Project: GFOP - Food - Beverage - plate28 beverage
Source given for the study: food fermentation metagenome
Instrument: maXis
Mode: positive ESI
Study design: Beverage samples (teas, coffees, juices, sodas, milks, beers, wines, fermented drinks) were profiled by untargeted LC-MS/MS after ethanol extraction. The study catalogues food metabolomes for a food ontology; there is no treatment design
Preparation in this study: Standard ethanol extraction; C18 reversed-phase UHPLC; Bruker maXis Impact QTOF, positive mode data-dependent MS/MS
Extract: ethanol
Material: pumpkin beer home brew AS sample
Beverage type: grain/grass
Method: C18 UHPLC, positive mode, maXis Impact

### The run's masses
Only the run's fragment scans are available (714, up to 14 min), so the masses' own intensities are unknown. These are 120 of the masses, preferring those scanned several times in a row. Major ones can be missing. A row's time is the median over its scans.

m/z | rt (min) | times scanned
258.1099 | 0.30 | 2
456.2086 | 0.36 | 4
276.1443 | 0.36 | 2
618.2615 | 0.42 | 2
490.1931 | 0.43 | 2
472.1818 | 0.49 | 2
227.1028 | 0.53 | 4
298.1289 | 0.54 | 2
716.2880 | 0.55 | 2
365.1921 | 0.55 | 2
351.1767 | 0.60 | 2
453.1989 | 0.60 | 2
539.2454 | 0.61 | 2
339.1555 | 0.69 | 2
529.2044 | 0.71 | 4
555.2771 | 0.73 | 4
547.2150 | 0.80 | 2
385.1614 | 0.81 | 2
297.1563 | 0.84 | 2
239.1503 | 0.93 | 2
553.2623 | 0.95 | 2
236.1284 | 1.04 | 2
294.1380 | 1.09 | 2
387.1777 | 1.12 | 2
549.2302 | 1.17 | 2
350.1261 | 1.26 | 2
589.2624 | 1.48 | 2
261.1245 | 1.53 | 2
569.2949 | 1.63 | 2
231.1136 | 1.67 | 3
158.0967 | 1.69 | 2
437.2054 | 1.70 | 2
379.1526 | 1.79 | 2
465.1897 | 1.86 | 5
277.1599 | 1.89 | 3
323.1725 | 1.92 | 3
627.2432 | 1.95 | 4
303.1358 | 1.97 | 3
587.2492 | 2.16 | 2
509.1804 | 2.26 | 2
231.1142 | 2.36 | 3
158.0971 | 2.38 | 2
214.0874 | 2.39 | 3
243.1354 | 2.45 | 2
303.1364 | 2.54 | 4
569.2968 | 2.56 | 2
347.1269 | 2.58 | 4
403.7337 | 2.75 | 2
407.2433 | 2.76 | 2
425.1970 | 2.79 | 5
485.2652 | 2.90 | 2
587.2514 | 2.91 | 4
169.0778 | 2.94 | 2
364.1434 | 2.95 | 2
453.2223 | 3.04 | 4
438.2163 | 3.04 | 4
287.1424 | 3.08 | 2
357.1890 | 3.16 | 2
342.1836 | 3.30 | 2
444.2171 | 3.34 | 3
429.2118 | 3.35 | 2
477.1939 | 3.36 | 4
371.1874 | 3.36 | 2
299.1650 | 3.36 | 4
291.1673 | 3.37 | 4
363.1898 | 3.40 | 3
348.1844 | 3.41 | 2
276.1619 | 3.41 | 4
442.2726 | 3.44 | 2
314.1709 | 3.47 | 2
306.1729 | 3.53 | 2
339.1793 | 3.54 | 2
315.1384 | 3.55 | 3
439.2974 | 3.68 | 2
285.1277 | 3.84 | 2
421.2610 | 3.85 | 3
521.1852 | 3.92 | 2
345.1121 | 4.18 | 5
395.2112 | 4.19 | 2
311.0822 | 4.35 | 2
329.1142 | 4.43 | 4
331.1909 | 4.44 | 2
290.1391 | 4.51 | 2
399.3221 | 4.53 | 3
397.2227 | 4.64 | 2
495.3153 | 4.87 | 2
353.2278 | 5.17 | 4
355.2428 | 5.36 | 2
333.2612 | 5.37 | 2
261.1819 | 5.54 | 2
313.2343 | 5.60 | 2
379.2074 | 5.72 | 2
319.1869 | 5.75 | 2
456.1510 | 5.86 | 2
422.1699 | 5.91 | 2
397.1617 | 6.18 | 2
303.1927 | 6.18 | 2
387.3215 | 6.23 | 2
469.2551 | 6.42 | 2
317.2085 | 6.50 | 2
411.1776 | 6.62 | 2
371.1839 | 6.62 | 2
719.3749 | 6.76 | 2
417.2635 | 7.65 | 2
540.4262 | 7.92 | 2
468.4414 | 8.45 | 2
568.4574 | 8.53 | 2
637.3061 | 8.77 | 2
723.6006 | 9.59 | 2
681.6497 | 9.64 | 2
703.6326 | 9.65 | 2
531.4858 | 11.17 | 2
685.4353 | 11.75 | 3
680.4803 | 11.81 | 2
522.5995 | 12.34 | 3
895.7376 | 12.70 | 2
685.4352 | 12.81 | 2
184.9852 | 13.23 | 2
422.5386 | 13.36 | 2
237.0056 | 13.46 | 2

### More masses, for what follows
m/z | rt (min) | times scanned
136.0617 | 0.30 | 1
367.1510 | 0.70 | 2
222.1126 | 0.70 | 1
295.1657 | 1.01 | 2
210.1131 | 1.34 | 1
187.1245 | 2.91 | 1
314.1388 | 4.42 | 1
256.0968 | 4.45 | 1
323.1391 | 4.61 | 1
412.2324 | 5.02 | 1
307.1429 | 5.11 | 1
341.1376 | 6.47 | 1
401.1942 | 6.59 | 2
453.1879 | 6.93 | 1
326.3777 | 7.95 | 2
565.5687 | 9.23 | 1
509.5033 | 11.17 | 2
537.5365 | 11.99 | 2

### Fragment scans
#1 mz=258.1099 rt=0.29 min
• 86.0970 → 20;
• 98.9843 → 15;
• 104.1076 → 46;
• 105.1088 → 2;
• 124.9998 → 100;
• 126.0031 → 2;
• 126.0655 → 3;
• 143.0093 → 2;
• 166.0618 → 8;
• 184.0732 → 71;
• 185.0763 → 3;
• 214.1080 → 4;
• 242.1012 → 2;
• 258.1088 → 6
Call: Fragment formulas: 184.0732 C5H15NO4P+, 124.9998 C2H6O4P+. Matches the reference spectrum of Glycero-3-phosphocholine. Formula C8H20NO6P, ion [M+H]+, structure C[N+](C)(C)CCOP(=O)([O-])OCC(O)CO. (Lipids and lipid-like molecules / Glycerophospholipids)

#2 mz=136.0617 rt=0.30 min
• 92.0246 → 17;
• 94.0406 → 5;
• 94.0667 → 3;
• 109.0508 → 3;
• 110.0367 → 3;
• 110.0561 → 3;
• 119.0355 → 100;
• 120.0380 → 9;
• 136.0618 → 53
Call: Losses: H3N (ammonia) to 119.0355, CHN (hydrogen cyanide) to 109.0508. C5H5N5, seen as [M+H]+. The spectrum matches Adenine, c12nc[nH]c1ncnc2N (MSI level 2). Compound class: Organoheterocyclic compounds / Imidazopyrimidines.

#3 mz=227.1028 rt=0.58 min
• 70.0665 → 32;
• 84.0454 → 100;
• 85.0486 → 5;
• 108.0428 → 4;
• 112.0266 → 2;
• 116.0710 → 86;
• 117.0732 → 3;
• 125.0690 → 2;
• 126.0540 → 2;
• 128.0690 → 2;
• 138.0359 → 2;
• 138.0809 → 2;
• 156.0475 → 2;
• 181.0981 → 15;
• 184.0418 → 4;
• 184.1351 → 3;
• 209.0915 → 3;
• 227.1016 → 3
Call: [M+H]+ of PyroGlu-Pro (C10H14N2O4); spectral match. O=C1CCC(C(=O)N2CCCC2C(=O)O)N1. Compound class: Carboxylic acids and derivatives.

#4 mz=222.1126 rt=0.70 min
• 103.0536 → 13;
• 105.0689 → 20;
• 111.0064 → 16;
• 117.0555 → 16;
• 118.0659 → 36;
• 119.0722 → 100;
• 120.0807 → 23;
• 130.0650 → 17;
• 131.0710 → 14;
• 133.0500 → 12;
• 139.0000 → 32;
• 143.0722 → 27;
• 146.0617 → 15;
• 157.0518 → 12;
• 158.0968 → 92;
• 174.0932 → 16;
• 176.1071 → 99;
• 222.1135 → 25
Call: Losses from the precursor: CH2O2 to 176.1071, CH2O2 + H2O to 158.0968. [M+H]+ of C12H15NO3; best candidate, uncertain: 2-(2-oxopropylamino)-3-phenylpropanoic acid, CC(=O)CNC(Cc1ccccc1)C(=O)O.
Chance of each structure for C12H15NO3 [M+H]+:
  2-(2-oxopropylamino)-3-phenylpropanoic acid, CC(=O)CNC(Cc1ccccc1)C(=O)O 0.65
  something else 0.35

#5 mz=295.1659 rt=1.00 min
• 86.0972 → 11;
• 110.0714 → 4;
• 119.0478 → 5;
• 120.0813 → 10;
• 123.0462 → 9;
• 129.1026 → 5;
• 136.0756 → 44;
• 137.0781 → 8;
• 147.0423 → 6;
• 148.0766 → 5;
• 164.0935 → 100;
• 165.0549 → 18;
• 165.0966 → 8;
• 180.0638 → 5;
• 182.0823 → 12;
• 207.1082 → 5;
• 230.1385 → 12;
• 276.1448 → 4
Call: Peaks explained: 230.1385 C11H20NO4+, 182.0823 C9H12NO3+, 165.0549 C9H9O3+, 136.0756 C8H10NO+. [M+H]+ of C15H22N2O4; a weak lead is H-Leu-Tyr-OH, CC(C)CC(N)C(=O)NC(Cc1ccc(O)cc1)C(=O)O or something close to it. Class: Carboxylic acids and derivatives.
Chance of each structure for C15H22N2O4 [M+H]+:
  H-Leu-Tyr-OH, CC(C)CC(N)C(=O)NC(Cc1ccc(O)cc1)C(=O)O 0.14
  Ile-Tyr, CCC(C)C(N)C(=O)NC(Cc1ccc(O)cc1)C(=O)O 0.08
  2-(6-aminohexanoylamino)-3-(4-hydroxyphenyl)propanoic acid, NCCCCCC(=O)NC(Cc1ccc(O)cc1)C(=O)O 0.04
  something else 0.74

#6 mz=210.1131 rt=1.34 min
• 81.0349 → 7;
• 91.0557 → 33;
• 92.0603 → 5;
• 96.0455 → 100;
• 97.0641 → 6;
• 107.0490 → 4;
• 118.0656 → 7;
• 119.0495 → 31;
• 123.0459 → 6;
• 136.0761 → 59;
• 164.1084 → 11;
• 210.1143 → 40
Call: Losses from the precursor: CH2O2 to 164.1084, C3H9NO2 to 119.0495. [M+H]+ of C11H15NO3; probably Tyrosine ethyl ester, CCOC(=O)C(N)Cc1ccc(O)cc1 or a near isomer. Class: Carboxylic acids and derivatives.

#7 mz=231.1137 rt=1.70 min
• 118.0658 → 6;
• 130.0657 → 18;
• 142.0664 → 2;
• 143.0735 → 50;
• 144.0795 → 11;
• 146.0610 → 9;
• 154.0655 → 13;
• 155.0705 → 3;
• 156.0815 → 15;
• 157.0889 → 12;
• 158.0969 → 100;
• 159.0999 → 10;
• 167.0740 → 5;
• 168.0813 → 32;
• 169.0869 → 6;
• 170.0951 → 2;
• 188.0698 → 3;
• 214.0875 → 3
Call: Characteristic ions: 130.0657 indolylmethyl (quinolinium). Putatively Tetrahydroharman-3-carboxylic acid (C13H14N2O2, [M+H]+): CC1NC(C(=O)O)Cc2c1[nH]c1ccccc21. Compound class: Alkaloids and derivatives > Harmala alkaloids.

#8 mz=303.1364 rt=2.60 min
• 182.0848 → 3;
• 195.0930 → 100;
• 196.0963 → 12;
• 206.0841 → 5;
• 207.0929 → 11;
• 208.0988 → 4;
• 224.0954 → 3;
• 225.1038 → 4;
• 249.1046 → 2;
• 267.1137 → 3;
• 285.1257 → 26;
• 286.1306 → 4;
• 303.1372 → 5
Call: Losses from the precursor: H2O to 285.1257. [M+H]+ of C16H18N2O4; best candidate, uncertain: Aspergillspin B, OCC(O)C(O)CC(O)c1nccc2c1[nH]c1ccccc12. Class: Harmala alkaloids.
Chance of each structure for C16H18N2O4 [M+H]+:
  Aspergillspin B, OCC(O)C(O)CC(O)c1nccc2c1[nH]c1ccccc12 0.63
  something else 0.37

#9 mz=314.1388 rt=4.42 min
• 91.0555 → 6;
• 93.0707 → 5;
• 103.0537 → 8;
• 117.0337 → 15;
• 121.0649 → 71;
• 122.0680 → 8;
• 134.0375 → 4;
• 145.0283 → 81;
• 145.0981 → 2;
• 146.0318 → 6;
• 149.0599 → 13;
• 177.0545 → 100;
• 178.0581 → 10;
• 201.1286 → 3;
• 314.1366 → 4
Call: Fragments: 177.0545 C10H9O3+, 145.0283 C9H5O2+. Putatively feruloyltyramine (C18H19NO4, [M+H]+): COc1cc(C=CC(O)=NCCc2ccc(O)cc2)ccc1O. Compound class: Benzenoids > Phenols.

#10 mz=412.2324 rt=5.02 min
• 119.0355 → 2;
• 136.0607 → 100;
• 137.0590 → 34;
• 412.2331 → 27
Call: [M+H]+ of C22H29N5O3; best candidate, uncertain: CCCCCC(CC(=O)CCc1ccc(O)c(OC)c1)n1cnc2c(N)ncnc21. Class: Imidazopyrimidines.
Chance of each structure for C22H29N5O3 [M+H]+:
  CCCCCC(CC(=O)CCc1ccc(O)c(OC)c1)n1cnc2c(N)ncnc21 0.65
  something else 0.35

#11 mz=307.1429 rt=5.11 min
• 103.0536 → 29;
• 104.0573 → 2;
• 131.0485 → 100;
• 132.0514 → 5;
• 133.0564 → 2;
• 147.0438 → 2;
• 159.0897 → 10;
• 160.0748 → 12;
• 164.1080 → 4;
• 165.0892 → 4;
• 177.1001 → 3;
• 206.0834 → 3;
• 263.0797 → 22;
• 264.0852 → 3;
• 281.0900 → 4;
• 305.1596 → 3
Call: Assigned ions: 263.0797 C16H11N2O2+, 131.0485 C9H7O+, 103.0536 C8H7+. [M+H]+ of C19H18N2O2; best candidate, uncertain: N-[2-(5-hydroxy-1H-indol-3-yl)ethyl]-3-phenylprop-2-enamide, O=C(C=Cc1ccccc1)NCCc1c[nH]c2ccc(O)cc12. Class: Indoles and derivatives.
Chance of each structure for C19H18N2O2 [M+H]+:
  N-[2-(5-hydroxy-1H-indol-3-yl)ethyl]-3-phenylprop-2-enamide, O=C(C=Cc1ccccc1)NCCc1c[nH]c2ccc(O)cc12 0.59
  something else 0.41

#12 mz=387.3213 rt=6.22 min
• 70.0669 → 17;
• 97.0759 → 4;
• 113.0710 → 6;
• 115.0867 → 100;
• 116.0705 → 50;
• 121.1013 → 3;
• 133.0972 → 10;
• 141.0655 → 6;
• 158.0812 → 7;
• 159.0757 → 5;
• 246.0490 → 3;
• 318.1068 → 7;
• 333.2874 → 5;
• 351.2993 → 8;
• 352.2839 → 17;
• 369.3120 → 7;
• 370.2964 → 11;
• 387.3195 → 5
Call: Losses from the precursor: NH3 to 370.2964, H2O + NH3 to 352.2839. [M+H]+ of C21H42N2O4; a weak lead is 3-hydroxyhexadecanoyl ornithine, CCCCCCCCCCCCCC(O)CC(=O)NC(CCCN)C(=O)O or something close to it. Class: Carboxylic acids and derivatives.

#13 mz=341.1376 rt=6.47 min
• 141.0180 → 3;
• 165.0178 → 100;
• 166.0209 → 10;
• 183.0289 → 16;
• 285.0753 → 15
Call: Assigned product ions: 285.0753 C16H13O5+, 183.0289 C8H7O5+, 165.0178 C8H5O4+. [M+H]+ of 6-Prenylnaringenin (C20H20O5); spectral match. CC(C)=CCc1c(O)cc2c(c1O)C(=O)CC(c1ccc(O)cc1)O2 Ambiguous: 8-Prenylnaringenin (CC(C)=CCc1c(O)cc(O)c2c1OC(c1ccc(O)cc1)CC2=O) fits too. Belongs to Flavonoids.

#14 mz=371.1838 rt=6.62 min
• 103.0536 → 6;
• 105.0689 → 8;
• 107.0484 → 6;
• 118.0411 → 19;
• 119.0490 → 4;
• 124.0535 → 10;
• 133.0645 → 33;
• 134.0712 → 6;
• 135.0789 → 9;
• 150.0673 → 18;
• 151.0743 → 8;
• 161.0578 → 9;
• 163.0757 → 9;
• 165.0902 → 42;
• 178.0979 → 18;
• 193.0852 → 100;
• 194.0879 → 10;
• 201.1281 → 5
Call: Fragments: 193.0852 C11H13O3+, 165.0902 C10H13O2+, 163.0757 C10H11O2+, 151.0743 C9H11O2+, 133.0645 C9H9O+, 105.0689 C8H9+. [M+H-H2O]+ of C22H28O6; best candidate, uncertain: C=CCc1cc(OC)c(OC(C)C(O)c2ccc(OC)c(OC)c2)c(OC)c1.
Chance of each structure for C22H28O6 [M+H-H2O]+:
  C=CCc1cc(OC)c(OC(C)C(O)c2ccc(OC)c(OC)c2)c(OC)c1 0.56
  C=CCc1cc(OC)c(OC(C)C(OC)c2ccc(O)c(OC)c2)c(OC)c1 0.11
  something else 0.33

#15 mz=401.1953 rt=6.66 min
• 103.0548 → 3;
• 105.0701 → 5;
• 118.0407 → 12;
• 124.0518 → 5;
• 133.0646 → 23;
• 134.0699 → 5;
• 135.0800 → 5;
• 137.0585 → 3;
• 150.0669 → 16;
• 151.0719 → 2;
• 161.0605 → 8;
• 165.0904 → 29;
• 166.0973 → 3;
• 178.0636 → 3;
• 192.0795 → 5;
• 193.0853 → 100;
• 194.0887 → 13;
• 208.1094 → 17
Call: C23H30O7, seen as [M+H-H2O]+. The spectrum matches 2-(4-Allyl-2,6-dimethoxyphenoxy)-1-(3,4,5-trimethoxyphenyl)-1-propanol, C=CCc1cc(OC)c(OC(C)C(O)c2cc(OC)c(OC)c(OC)c2)c(OC)c1 (MSI level 2). Compound class: Lignans, neolignans and related compounds.

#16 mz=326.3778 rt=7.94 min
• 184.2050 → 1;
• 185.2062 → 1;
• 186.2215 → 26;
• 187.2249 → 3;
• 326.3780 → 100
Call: [M]+ of C22H48N: Didecyl-dimethylammonium, CCCCCCCCCC[N+](C)(C)CCCCCCCCCC, or an isomer much like it. Class: Organonitrogen compounds.

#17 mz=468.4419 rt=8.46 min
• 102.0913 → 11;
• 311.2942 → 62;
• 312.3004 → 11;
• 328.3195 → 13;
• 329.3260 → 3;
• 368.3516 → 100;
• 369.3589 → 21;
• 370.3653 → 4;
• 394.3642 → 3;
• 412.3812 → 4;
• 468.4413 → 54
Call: [M+H]+ of C29H57NO3; a weak lead is CCCCCCCCCCCCCCCCCC(=O)OCCN1C(C)(C)CC(O)CC1(C)C or something close to it. Class: Fatty Acyls.

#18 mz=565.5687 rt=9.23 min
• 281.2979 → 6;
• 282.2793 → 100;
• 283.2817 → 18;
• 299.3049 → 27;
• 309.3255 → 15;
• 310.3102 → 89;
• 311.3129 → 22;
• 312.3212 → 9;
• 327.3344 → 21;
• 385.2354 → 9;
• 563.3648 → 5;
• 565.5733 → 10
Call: Assigned product ions: 310.3102 C20H40NO+, 309.3255 C20H41N2+, 299.3049 C18H39N2O+, 282.2793 C18H36NO+. [M+H]+ of C36H72N2O2; a weak lead is N-[2-(hexadecanoylamino)ethyl]octadecanamide, CCCCCCCCCCCCCCCCCC(=O)NCCNC(=O)CCCCCCCCCCCCCCC or something close to it. Class: Fatty Acyls.

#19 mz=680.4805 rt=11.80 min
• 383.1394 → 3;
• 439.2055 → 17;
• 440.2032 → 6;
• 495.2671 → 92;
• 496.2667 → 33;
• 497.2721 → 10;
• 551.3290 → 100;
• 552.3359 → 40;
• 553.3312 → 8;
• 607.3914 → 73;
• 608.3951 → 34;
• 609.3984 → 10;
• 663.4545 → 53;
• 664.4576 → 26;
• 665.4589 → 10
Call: Losses from the precursor: NH3 to 663.4545. Likely Tris(2,4-di-tert-butylphenyl)phosphate, CC(C)(C)c1ccc(OP(=O)(Oc2ccc(C(C)(C)C)cc2C(C)(C)C)Oc2ccc(C(C)(C)C)cc2C(C)(C)C)c(C(C)(C)C)c1 (C42H63O4P, [M+NH4]+). Class: Organic phosphoric acids and derivatives.
Chance of each structure for C42H63O4P [M+NH4]+:
  Tris(2,4-di-tert-butylphenyl)phosphate, CC(C)(C)c1ccc(OP(=O)(Oc2ccc(C(C)(C)C)cc2C(C)(C)C)Oc2ccc(C(C)(C)C)cc2C(C)(C)C)c(C(C)(C)C)c1 0.80
  something else 0.20

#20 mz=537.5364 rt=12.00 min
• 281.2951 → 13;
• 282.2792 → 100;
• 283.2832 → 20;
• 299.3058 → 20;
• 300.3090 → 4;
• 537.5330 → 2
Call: [M+H]+ of C34H68N2O2; a weak lead is N-[2-(hexadecanoylamino)ethyl]hexadecanamide, CCCCCCCCCCCCCCCC(=O)NCCNC(=O)CCCCCCCCCCCCCCC or something close to it. Class: Fatty Acyls.

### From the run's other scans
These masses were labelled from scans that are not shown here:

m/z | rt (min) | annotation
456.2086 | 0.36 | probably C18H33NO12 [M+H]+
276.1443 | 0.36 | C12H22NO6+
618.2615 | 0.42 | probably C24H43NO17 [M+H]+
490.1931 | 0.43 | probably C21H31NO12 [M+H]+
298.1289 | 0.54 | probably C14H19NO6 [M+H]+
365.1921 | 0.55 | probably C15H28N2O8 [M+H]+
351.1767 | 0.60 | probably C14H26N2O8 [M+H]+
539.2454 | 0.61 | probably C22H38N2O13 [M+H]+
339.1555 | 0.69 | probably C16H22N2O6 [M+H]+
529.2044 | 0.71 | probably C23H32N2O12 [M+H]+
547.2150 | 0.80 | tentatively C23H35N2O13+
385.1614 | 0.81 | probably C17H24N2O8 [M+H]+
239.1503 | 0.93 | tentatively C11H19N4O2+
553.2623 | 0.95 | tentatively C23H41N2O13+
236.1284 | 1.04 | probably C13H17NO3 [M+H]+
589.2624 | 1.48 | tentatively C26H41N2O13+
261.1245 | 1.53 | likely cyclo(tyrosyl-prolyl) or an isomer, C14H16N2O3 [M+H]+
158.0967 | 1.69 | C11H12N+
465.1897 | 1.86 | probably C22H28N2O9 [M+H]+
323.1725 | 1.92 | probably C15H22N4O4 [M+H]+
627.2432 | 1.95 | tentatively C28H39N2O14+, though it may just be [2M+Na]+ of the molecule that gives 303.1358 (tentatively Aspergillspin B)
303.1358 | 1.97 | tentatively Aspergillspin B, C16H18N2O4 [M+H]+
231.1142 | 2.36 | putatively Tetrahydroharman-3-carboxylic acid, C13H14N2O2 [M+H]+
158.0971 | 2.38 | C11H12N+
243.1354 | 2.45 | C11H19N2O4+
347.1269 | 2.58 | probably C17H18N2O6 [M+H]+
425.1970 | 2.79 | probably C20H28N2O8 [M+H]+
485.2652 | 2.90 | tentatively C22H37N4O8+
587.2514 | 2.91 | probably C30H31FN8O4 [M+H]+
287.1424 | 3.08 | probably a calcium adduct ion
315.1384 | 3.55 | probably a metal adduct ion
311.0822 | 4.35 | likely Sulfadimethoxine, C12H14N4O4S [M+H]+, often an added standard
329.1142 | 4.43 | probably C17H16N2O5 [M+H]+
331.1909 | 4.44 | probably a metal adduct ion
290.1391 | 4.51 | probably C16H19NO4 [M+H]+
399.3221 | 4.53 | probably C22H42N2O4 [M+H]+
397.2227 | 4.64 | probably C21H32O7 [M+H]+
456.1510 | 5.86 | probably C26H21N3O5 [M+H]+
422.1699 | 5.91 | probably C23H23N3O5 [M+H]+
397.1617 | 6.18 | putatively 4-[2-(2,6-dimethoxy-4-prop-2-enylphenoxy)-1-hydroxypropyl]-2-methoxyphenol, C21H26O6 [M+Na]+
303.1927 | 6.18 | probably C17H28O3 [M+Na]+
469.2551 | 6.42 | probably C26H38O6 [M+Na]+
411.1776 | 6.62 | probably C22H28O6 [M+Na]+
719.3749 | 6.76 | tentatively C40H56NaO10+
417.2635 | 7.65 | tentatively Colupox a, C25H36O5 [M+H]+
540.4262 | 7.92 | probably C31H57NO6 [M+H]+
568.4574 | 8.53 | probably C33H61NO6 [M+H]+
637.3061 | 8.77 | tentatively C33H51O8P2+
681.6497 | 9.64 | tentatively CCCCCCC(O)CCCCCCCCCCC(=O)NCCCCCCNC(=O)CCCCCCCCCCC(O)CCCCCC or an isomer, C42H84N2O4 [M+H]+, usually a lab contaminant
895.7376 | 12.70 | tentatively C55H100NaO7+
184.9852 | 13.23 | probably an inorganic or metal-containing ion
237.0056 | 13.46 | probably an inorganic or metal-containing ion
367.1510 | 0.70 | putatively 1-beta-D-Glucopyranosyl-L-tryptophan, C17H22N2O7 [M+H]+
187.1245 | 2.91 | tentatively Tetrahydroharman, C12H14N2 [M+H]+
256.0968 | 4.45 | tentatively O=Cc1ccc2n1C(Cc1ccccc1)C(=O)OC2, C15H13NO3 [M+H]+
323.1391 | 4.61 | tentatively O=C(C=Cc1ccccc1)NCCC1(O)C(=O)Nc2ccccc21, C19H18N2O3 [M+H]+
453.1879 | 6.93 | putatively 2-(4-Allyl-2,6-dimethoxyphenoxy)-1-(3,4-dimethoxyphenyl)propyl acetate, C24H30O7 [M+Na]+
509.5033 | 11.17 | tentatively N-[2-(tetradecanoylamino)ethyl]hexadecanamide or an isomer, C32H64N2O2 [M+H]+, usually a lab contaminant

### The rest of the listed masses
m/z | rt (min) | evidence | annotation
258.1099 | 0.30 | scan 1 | putatively Glycero-3-phosphocholine, C8H20NO6P [M+H]+
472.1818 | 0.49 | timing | probably [M+H-H2O]+ of the molecule that gives 490.1931 (C21H31NO12)
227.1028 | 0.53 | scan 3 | putatively PyroGlu-Pro, C10H14N2O4 [M+H]+
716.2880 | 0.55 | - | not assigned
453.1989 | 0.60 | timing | probably [2M+H]+ of the molecule that gives 227.1028 (putatively PyroGlu-Pro)
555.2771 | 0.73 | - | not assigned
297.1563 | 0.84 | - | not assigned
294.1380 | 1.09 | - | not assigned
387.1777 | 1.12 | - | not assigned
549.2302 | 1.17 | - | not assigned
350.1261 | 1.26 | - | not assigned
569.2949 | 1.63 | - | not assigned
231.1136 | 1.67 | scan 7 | putatively Tetrahydroharman-3-carboxylic acid, C13H14N2O2 [M+H]+
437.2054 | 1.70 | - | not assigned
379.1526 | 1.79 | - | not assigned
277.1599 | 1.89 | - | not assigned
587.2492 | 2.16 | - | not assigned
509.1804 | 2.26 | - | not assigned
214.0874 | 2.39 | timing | probably [M+H-NH3]+ of the molecule that gives 231.1142 (putatively Tetrahydroharman-3-carboxylic acid)
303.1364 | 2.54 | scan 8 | tentatively Aspergillspin B, C16H18N2O4 [M+H]+
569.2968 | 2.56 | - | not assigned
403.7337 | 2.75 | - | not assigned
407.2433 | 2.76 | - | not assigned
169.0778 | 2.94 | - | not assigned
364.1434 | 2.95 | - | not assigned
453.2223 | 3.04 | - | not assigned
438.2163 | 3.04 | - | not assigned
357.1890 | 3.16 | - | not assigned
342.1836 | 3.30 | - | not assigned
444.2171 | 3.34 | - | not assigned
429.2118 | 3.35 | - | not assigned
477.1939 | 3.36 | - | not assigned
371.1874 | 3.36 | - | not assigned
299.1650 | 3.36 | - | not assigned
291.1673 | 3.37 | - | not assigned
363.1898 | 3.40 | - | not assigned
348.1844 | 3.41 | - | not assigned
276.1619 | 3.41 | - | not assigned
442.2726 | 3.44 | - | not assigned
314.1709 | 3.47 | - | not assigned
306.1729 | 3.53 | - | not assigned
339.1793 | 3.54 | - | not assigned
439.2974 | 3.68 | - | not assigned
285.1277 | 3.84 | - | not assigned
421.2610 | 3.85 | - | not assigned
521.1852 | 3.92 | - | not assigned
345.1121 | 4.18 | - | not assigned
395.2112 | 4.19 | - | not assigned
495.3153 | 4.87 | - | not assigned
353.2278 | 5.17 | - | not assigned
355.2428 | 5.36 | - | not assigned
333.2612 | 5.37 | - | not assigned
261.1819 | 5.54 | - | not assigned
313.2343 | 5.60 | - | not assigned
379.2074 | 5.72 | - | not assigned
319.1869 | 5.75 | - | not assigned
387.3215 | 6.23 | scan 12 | tentatively 3-hydroxyhexadecanoyl ornithine or an isomer, C21H42N2O4 [M+H]+
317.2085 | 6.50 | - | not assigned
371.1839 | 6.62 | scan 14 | tentatively C=CCc1cc(OC)c(OC(C)C(O)c2ccc(OC)c(OC)c2)c(OC)c1, C22H28O6 [M+H-H2O]+
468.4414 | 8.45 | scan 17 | tentatively CCCCCCCCCCCCCCCCCC(=O)OCCN1C(C)(C)CC(O)CC1(C)C or an isomer, C29H57NO3 [M+H]+, usually a lab contaminant
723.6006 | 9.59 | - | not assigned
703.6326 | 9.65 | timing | probably [M+Na]+ of the molecule that gives 681.6497 (C42H84N2O4), usually a lab contaminant
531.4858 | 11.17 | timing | probably [M+Na]+ of the molecule that gives 509.5033 (C32H64N2O2), usually a lab contaminant
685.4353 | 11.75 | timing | probably [M+Na]+ of the molecule that gives 680.4803 (likely Tris(2,4-di-tert-butylphenyl)phosphate), usually a lab contaminant
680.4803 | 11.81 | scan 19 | likely Tris(2,4-di-tert-butylphenyl)phosphate, C42H63O4P [M+NH4]+, usually a lab contaminant
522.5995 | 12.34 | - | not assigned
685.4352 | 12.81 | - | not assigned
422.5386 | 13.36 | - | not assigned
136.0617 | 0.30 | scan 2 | putatively Adenine, C5H5N5 [M+H]+
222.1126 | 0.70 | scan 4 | tentatively 2-(2-oxopropylamino)-3-phenylpropanoic acid, C12H15NO3 [M+H]+
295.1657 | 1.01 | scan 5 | tentatively H-Leu-Tyr-OH or an isomer, C15H22N2O4 [M+H]+
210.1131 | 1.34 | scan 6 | likely Tyrosine ethyl ester or an isomer, C11H15NO3 [M+H]+
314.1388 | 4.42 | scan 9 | putatively feruloyltyramine, C18H19NO4 [M+H]+
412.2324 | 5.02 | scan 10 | tentatively CCCCCC(CC(=O)CCc1ccc(O)c(OC)c1)n1cnc2c(N)ncnc21, C22H29N5O3 [M+H]+
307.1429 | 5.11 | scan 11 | tentatively N-[2-(5-hydroxy-1H-indol-3-yl)ethyl]-3-phenylprop-2-enamide, C19H18N2O2 [M+H]+
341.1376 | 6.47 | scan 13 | putatively 6-Prenylnaringenin or an isomer, C20H20O5 [M+H]+
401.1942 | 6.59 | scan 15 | putatively 2-(4-Allyl-2,6-dimethoxyphenoxy)-1-(3,4,5-trimethoxyphenyl)-1-propanol, C23H30O7 [M+H-H2O]+
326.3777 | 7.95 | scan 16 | Didecyl-dimethylammonium or an isomer, C22H48N [M]+, usually a lab contaminant
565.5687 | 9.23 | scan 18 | tentatively N-[2-(hexadecanoylamino)ethyl]octadecanamide or an isomer, C36H72N2O2 [M+H]+, usually a lab contaminant
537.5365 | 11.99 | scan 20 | tentatively N-[2-(hexadecanoylamino)ethyl]hexadecanamide or an isomer, C34H68N2O2 [M+H]+, usually a lab contaminant

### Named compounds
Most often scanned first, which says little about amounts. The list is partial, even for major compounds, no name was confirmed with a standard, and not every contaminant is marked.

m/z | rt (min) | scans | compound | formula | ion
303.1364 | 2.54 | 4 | tentatively Aspergillspin B | C16H18N2O4 | [M+H]+
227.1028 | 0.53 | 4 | putatively PyroGlu-Pro | C10H14N2O4 | [M+H]+
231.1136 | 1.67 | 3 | putatively Tetrahydroharman-3-carboxylic acid | C13H14N2O2 | [M+H]+
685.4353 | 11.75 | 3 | likely Tris(2,4-di-tert-butylphenyl)phosphate, usually a lab contaminant | C42H63O4P | probably [M+Na]+
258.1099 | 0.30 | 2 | putatively Glycero-3-phosphocholine | C8H20NO6P | [M+H]+
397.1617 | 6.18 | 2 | putatively 4-[2-(2,6-dimethoxy-4-prop-2-enylphenoxy)-1-hydroxypropyl]-2-methoxyphenol | C21H26O6 | [M+Na]+
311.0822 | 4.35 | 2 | likely Sulfadimethoxine, often an added standard | C12H14N4O4S | [M+H]+
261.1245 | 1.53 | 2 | likely cyclo(tyrosyl-prolyl) or an isomer | C14H16N2O3 | [M+H]+
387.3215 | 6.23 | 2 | tentatively 3-hydroxyhexadecanoyl ornithine or an isomer | C21H42N2O4 | [M+H]+
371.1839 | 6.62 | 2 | tentatively C=CCc1cc(OC)c(OC(C)C(O)c2ccc(OC)c(OC)c2)c(OC)c1 | C22H28O6 | [M+H-H2O]+
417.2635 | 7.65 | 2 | tentatively Colupox a | C25H36O5 | [M+H]+
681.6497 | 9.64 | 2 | tentatively CCCCCCC(O)CCCCCCCCCCC(=O)NCCCCCCNC(=O)CCCCCCCCCCC(O)CCCCCC or an isomer, usually a lab contaminant | C42H84N2O4 | [M+H]+
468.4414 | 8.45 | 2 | tentatively CCCCCCCCCCCCCCCCCC(=O)OCCN1C(C)(C)CC(O)CC1(C)C or an isomer, usually a lab contaminant | C29H57NO3 | [M+H]+
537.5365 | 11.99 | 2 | tentatively N-[2-(hexadecanoylamino)ethyl]hexadecanamide or an isomer, usually a lab contaminant | C34H68N2O2 | [M+H]+
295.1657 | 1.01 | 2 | tentatively H-Leu-Tyr-OH or an isomer | C15H22N2O4 | [M+H]+
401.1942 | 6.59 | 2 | putatively 2-(4-Allyl-2,6-dimethoxyphenoxy)-1-(3,4,5-trimethoxyphenyl)-1-propanol | C23H30O7 | [M+H-H2O]+
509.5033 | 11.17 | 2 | tentatively N-[2-(tetradecanoylamino)ethyl]hexadecanamide or an isomer, usually a lab contaminant | C32H64N2O2 | [M+H]+
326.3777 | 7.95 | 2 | Didecyl-dimethylammonium or an isomer, usually a lab contaminant | C22H48N | [M]+
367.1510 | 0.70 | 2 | putatively 1-beta-D-Glucopyranosyl-L-tryptophan | C17H22N2O7 | [M+H]+
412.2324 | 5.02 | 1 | tentatively CCCCCC(CC(=O)CCc1ccc(O)c(OC)c1)n1cnc2c(N)ncnc21 | C22H29N5O3 | [M+H]+
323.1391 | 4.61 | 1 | tentatively O=C(C=Cc1ccccc1)NCCC1(O)C(=O)Nc2ccccc21 | C19H18N2O3 | [M+H]+
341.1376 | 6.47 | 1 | putatively 6-Prenylnaringenin or an isomer | C20H20O5 | [M+H]+
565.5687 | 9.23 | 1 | tentatively N-[2-(hexadecanoylamino)ethyl]octadecanamide or an isomer, usually a lab contaminant | C36H72N2O2 | [M+H]+
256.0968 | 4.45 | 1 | tentatively O=Cc1ccc2n1C(Cc1ccccc1)C(=O)OC2 | C15H13NO3 | [M+H]+
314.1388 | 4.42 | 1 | putatively feruloyltyramine | C18H19NO4 | [M+H]+
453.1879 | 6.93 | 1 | putatively 2-(4-Allyl-2,6-dimethoxyphenoxy)-1-(3,4-dimethoxyphenyl)propyl acetate | C24H30O7 | [M+Na]+
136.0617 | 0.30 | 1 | putatively Adenine | C5H5N5 | [M+H]+
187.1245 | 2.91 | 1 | tentatively Tetrahydroharman | C12H14N2 | [M+H]+
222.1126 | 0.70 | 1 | tentatively 2-(2-oxopropylamino)-3-phenylpropanoic acid | C12H15NO3 | [M+H]+
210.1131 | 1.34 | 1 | likely Tyrosine ethyl ester or an isomer | C11H15NO3 | [M+H]+
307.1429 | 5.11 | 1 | tentatively N-[2-(5-hydroxy-1H-indol-3-yl)ethyl]-3-phenylprop-2-enamide | C19H18N2O2 | [M+H]+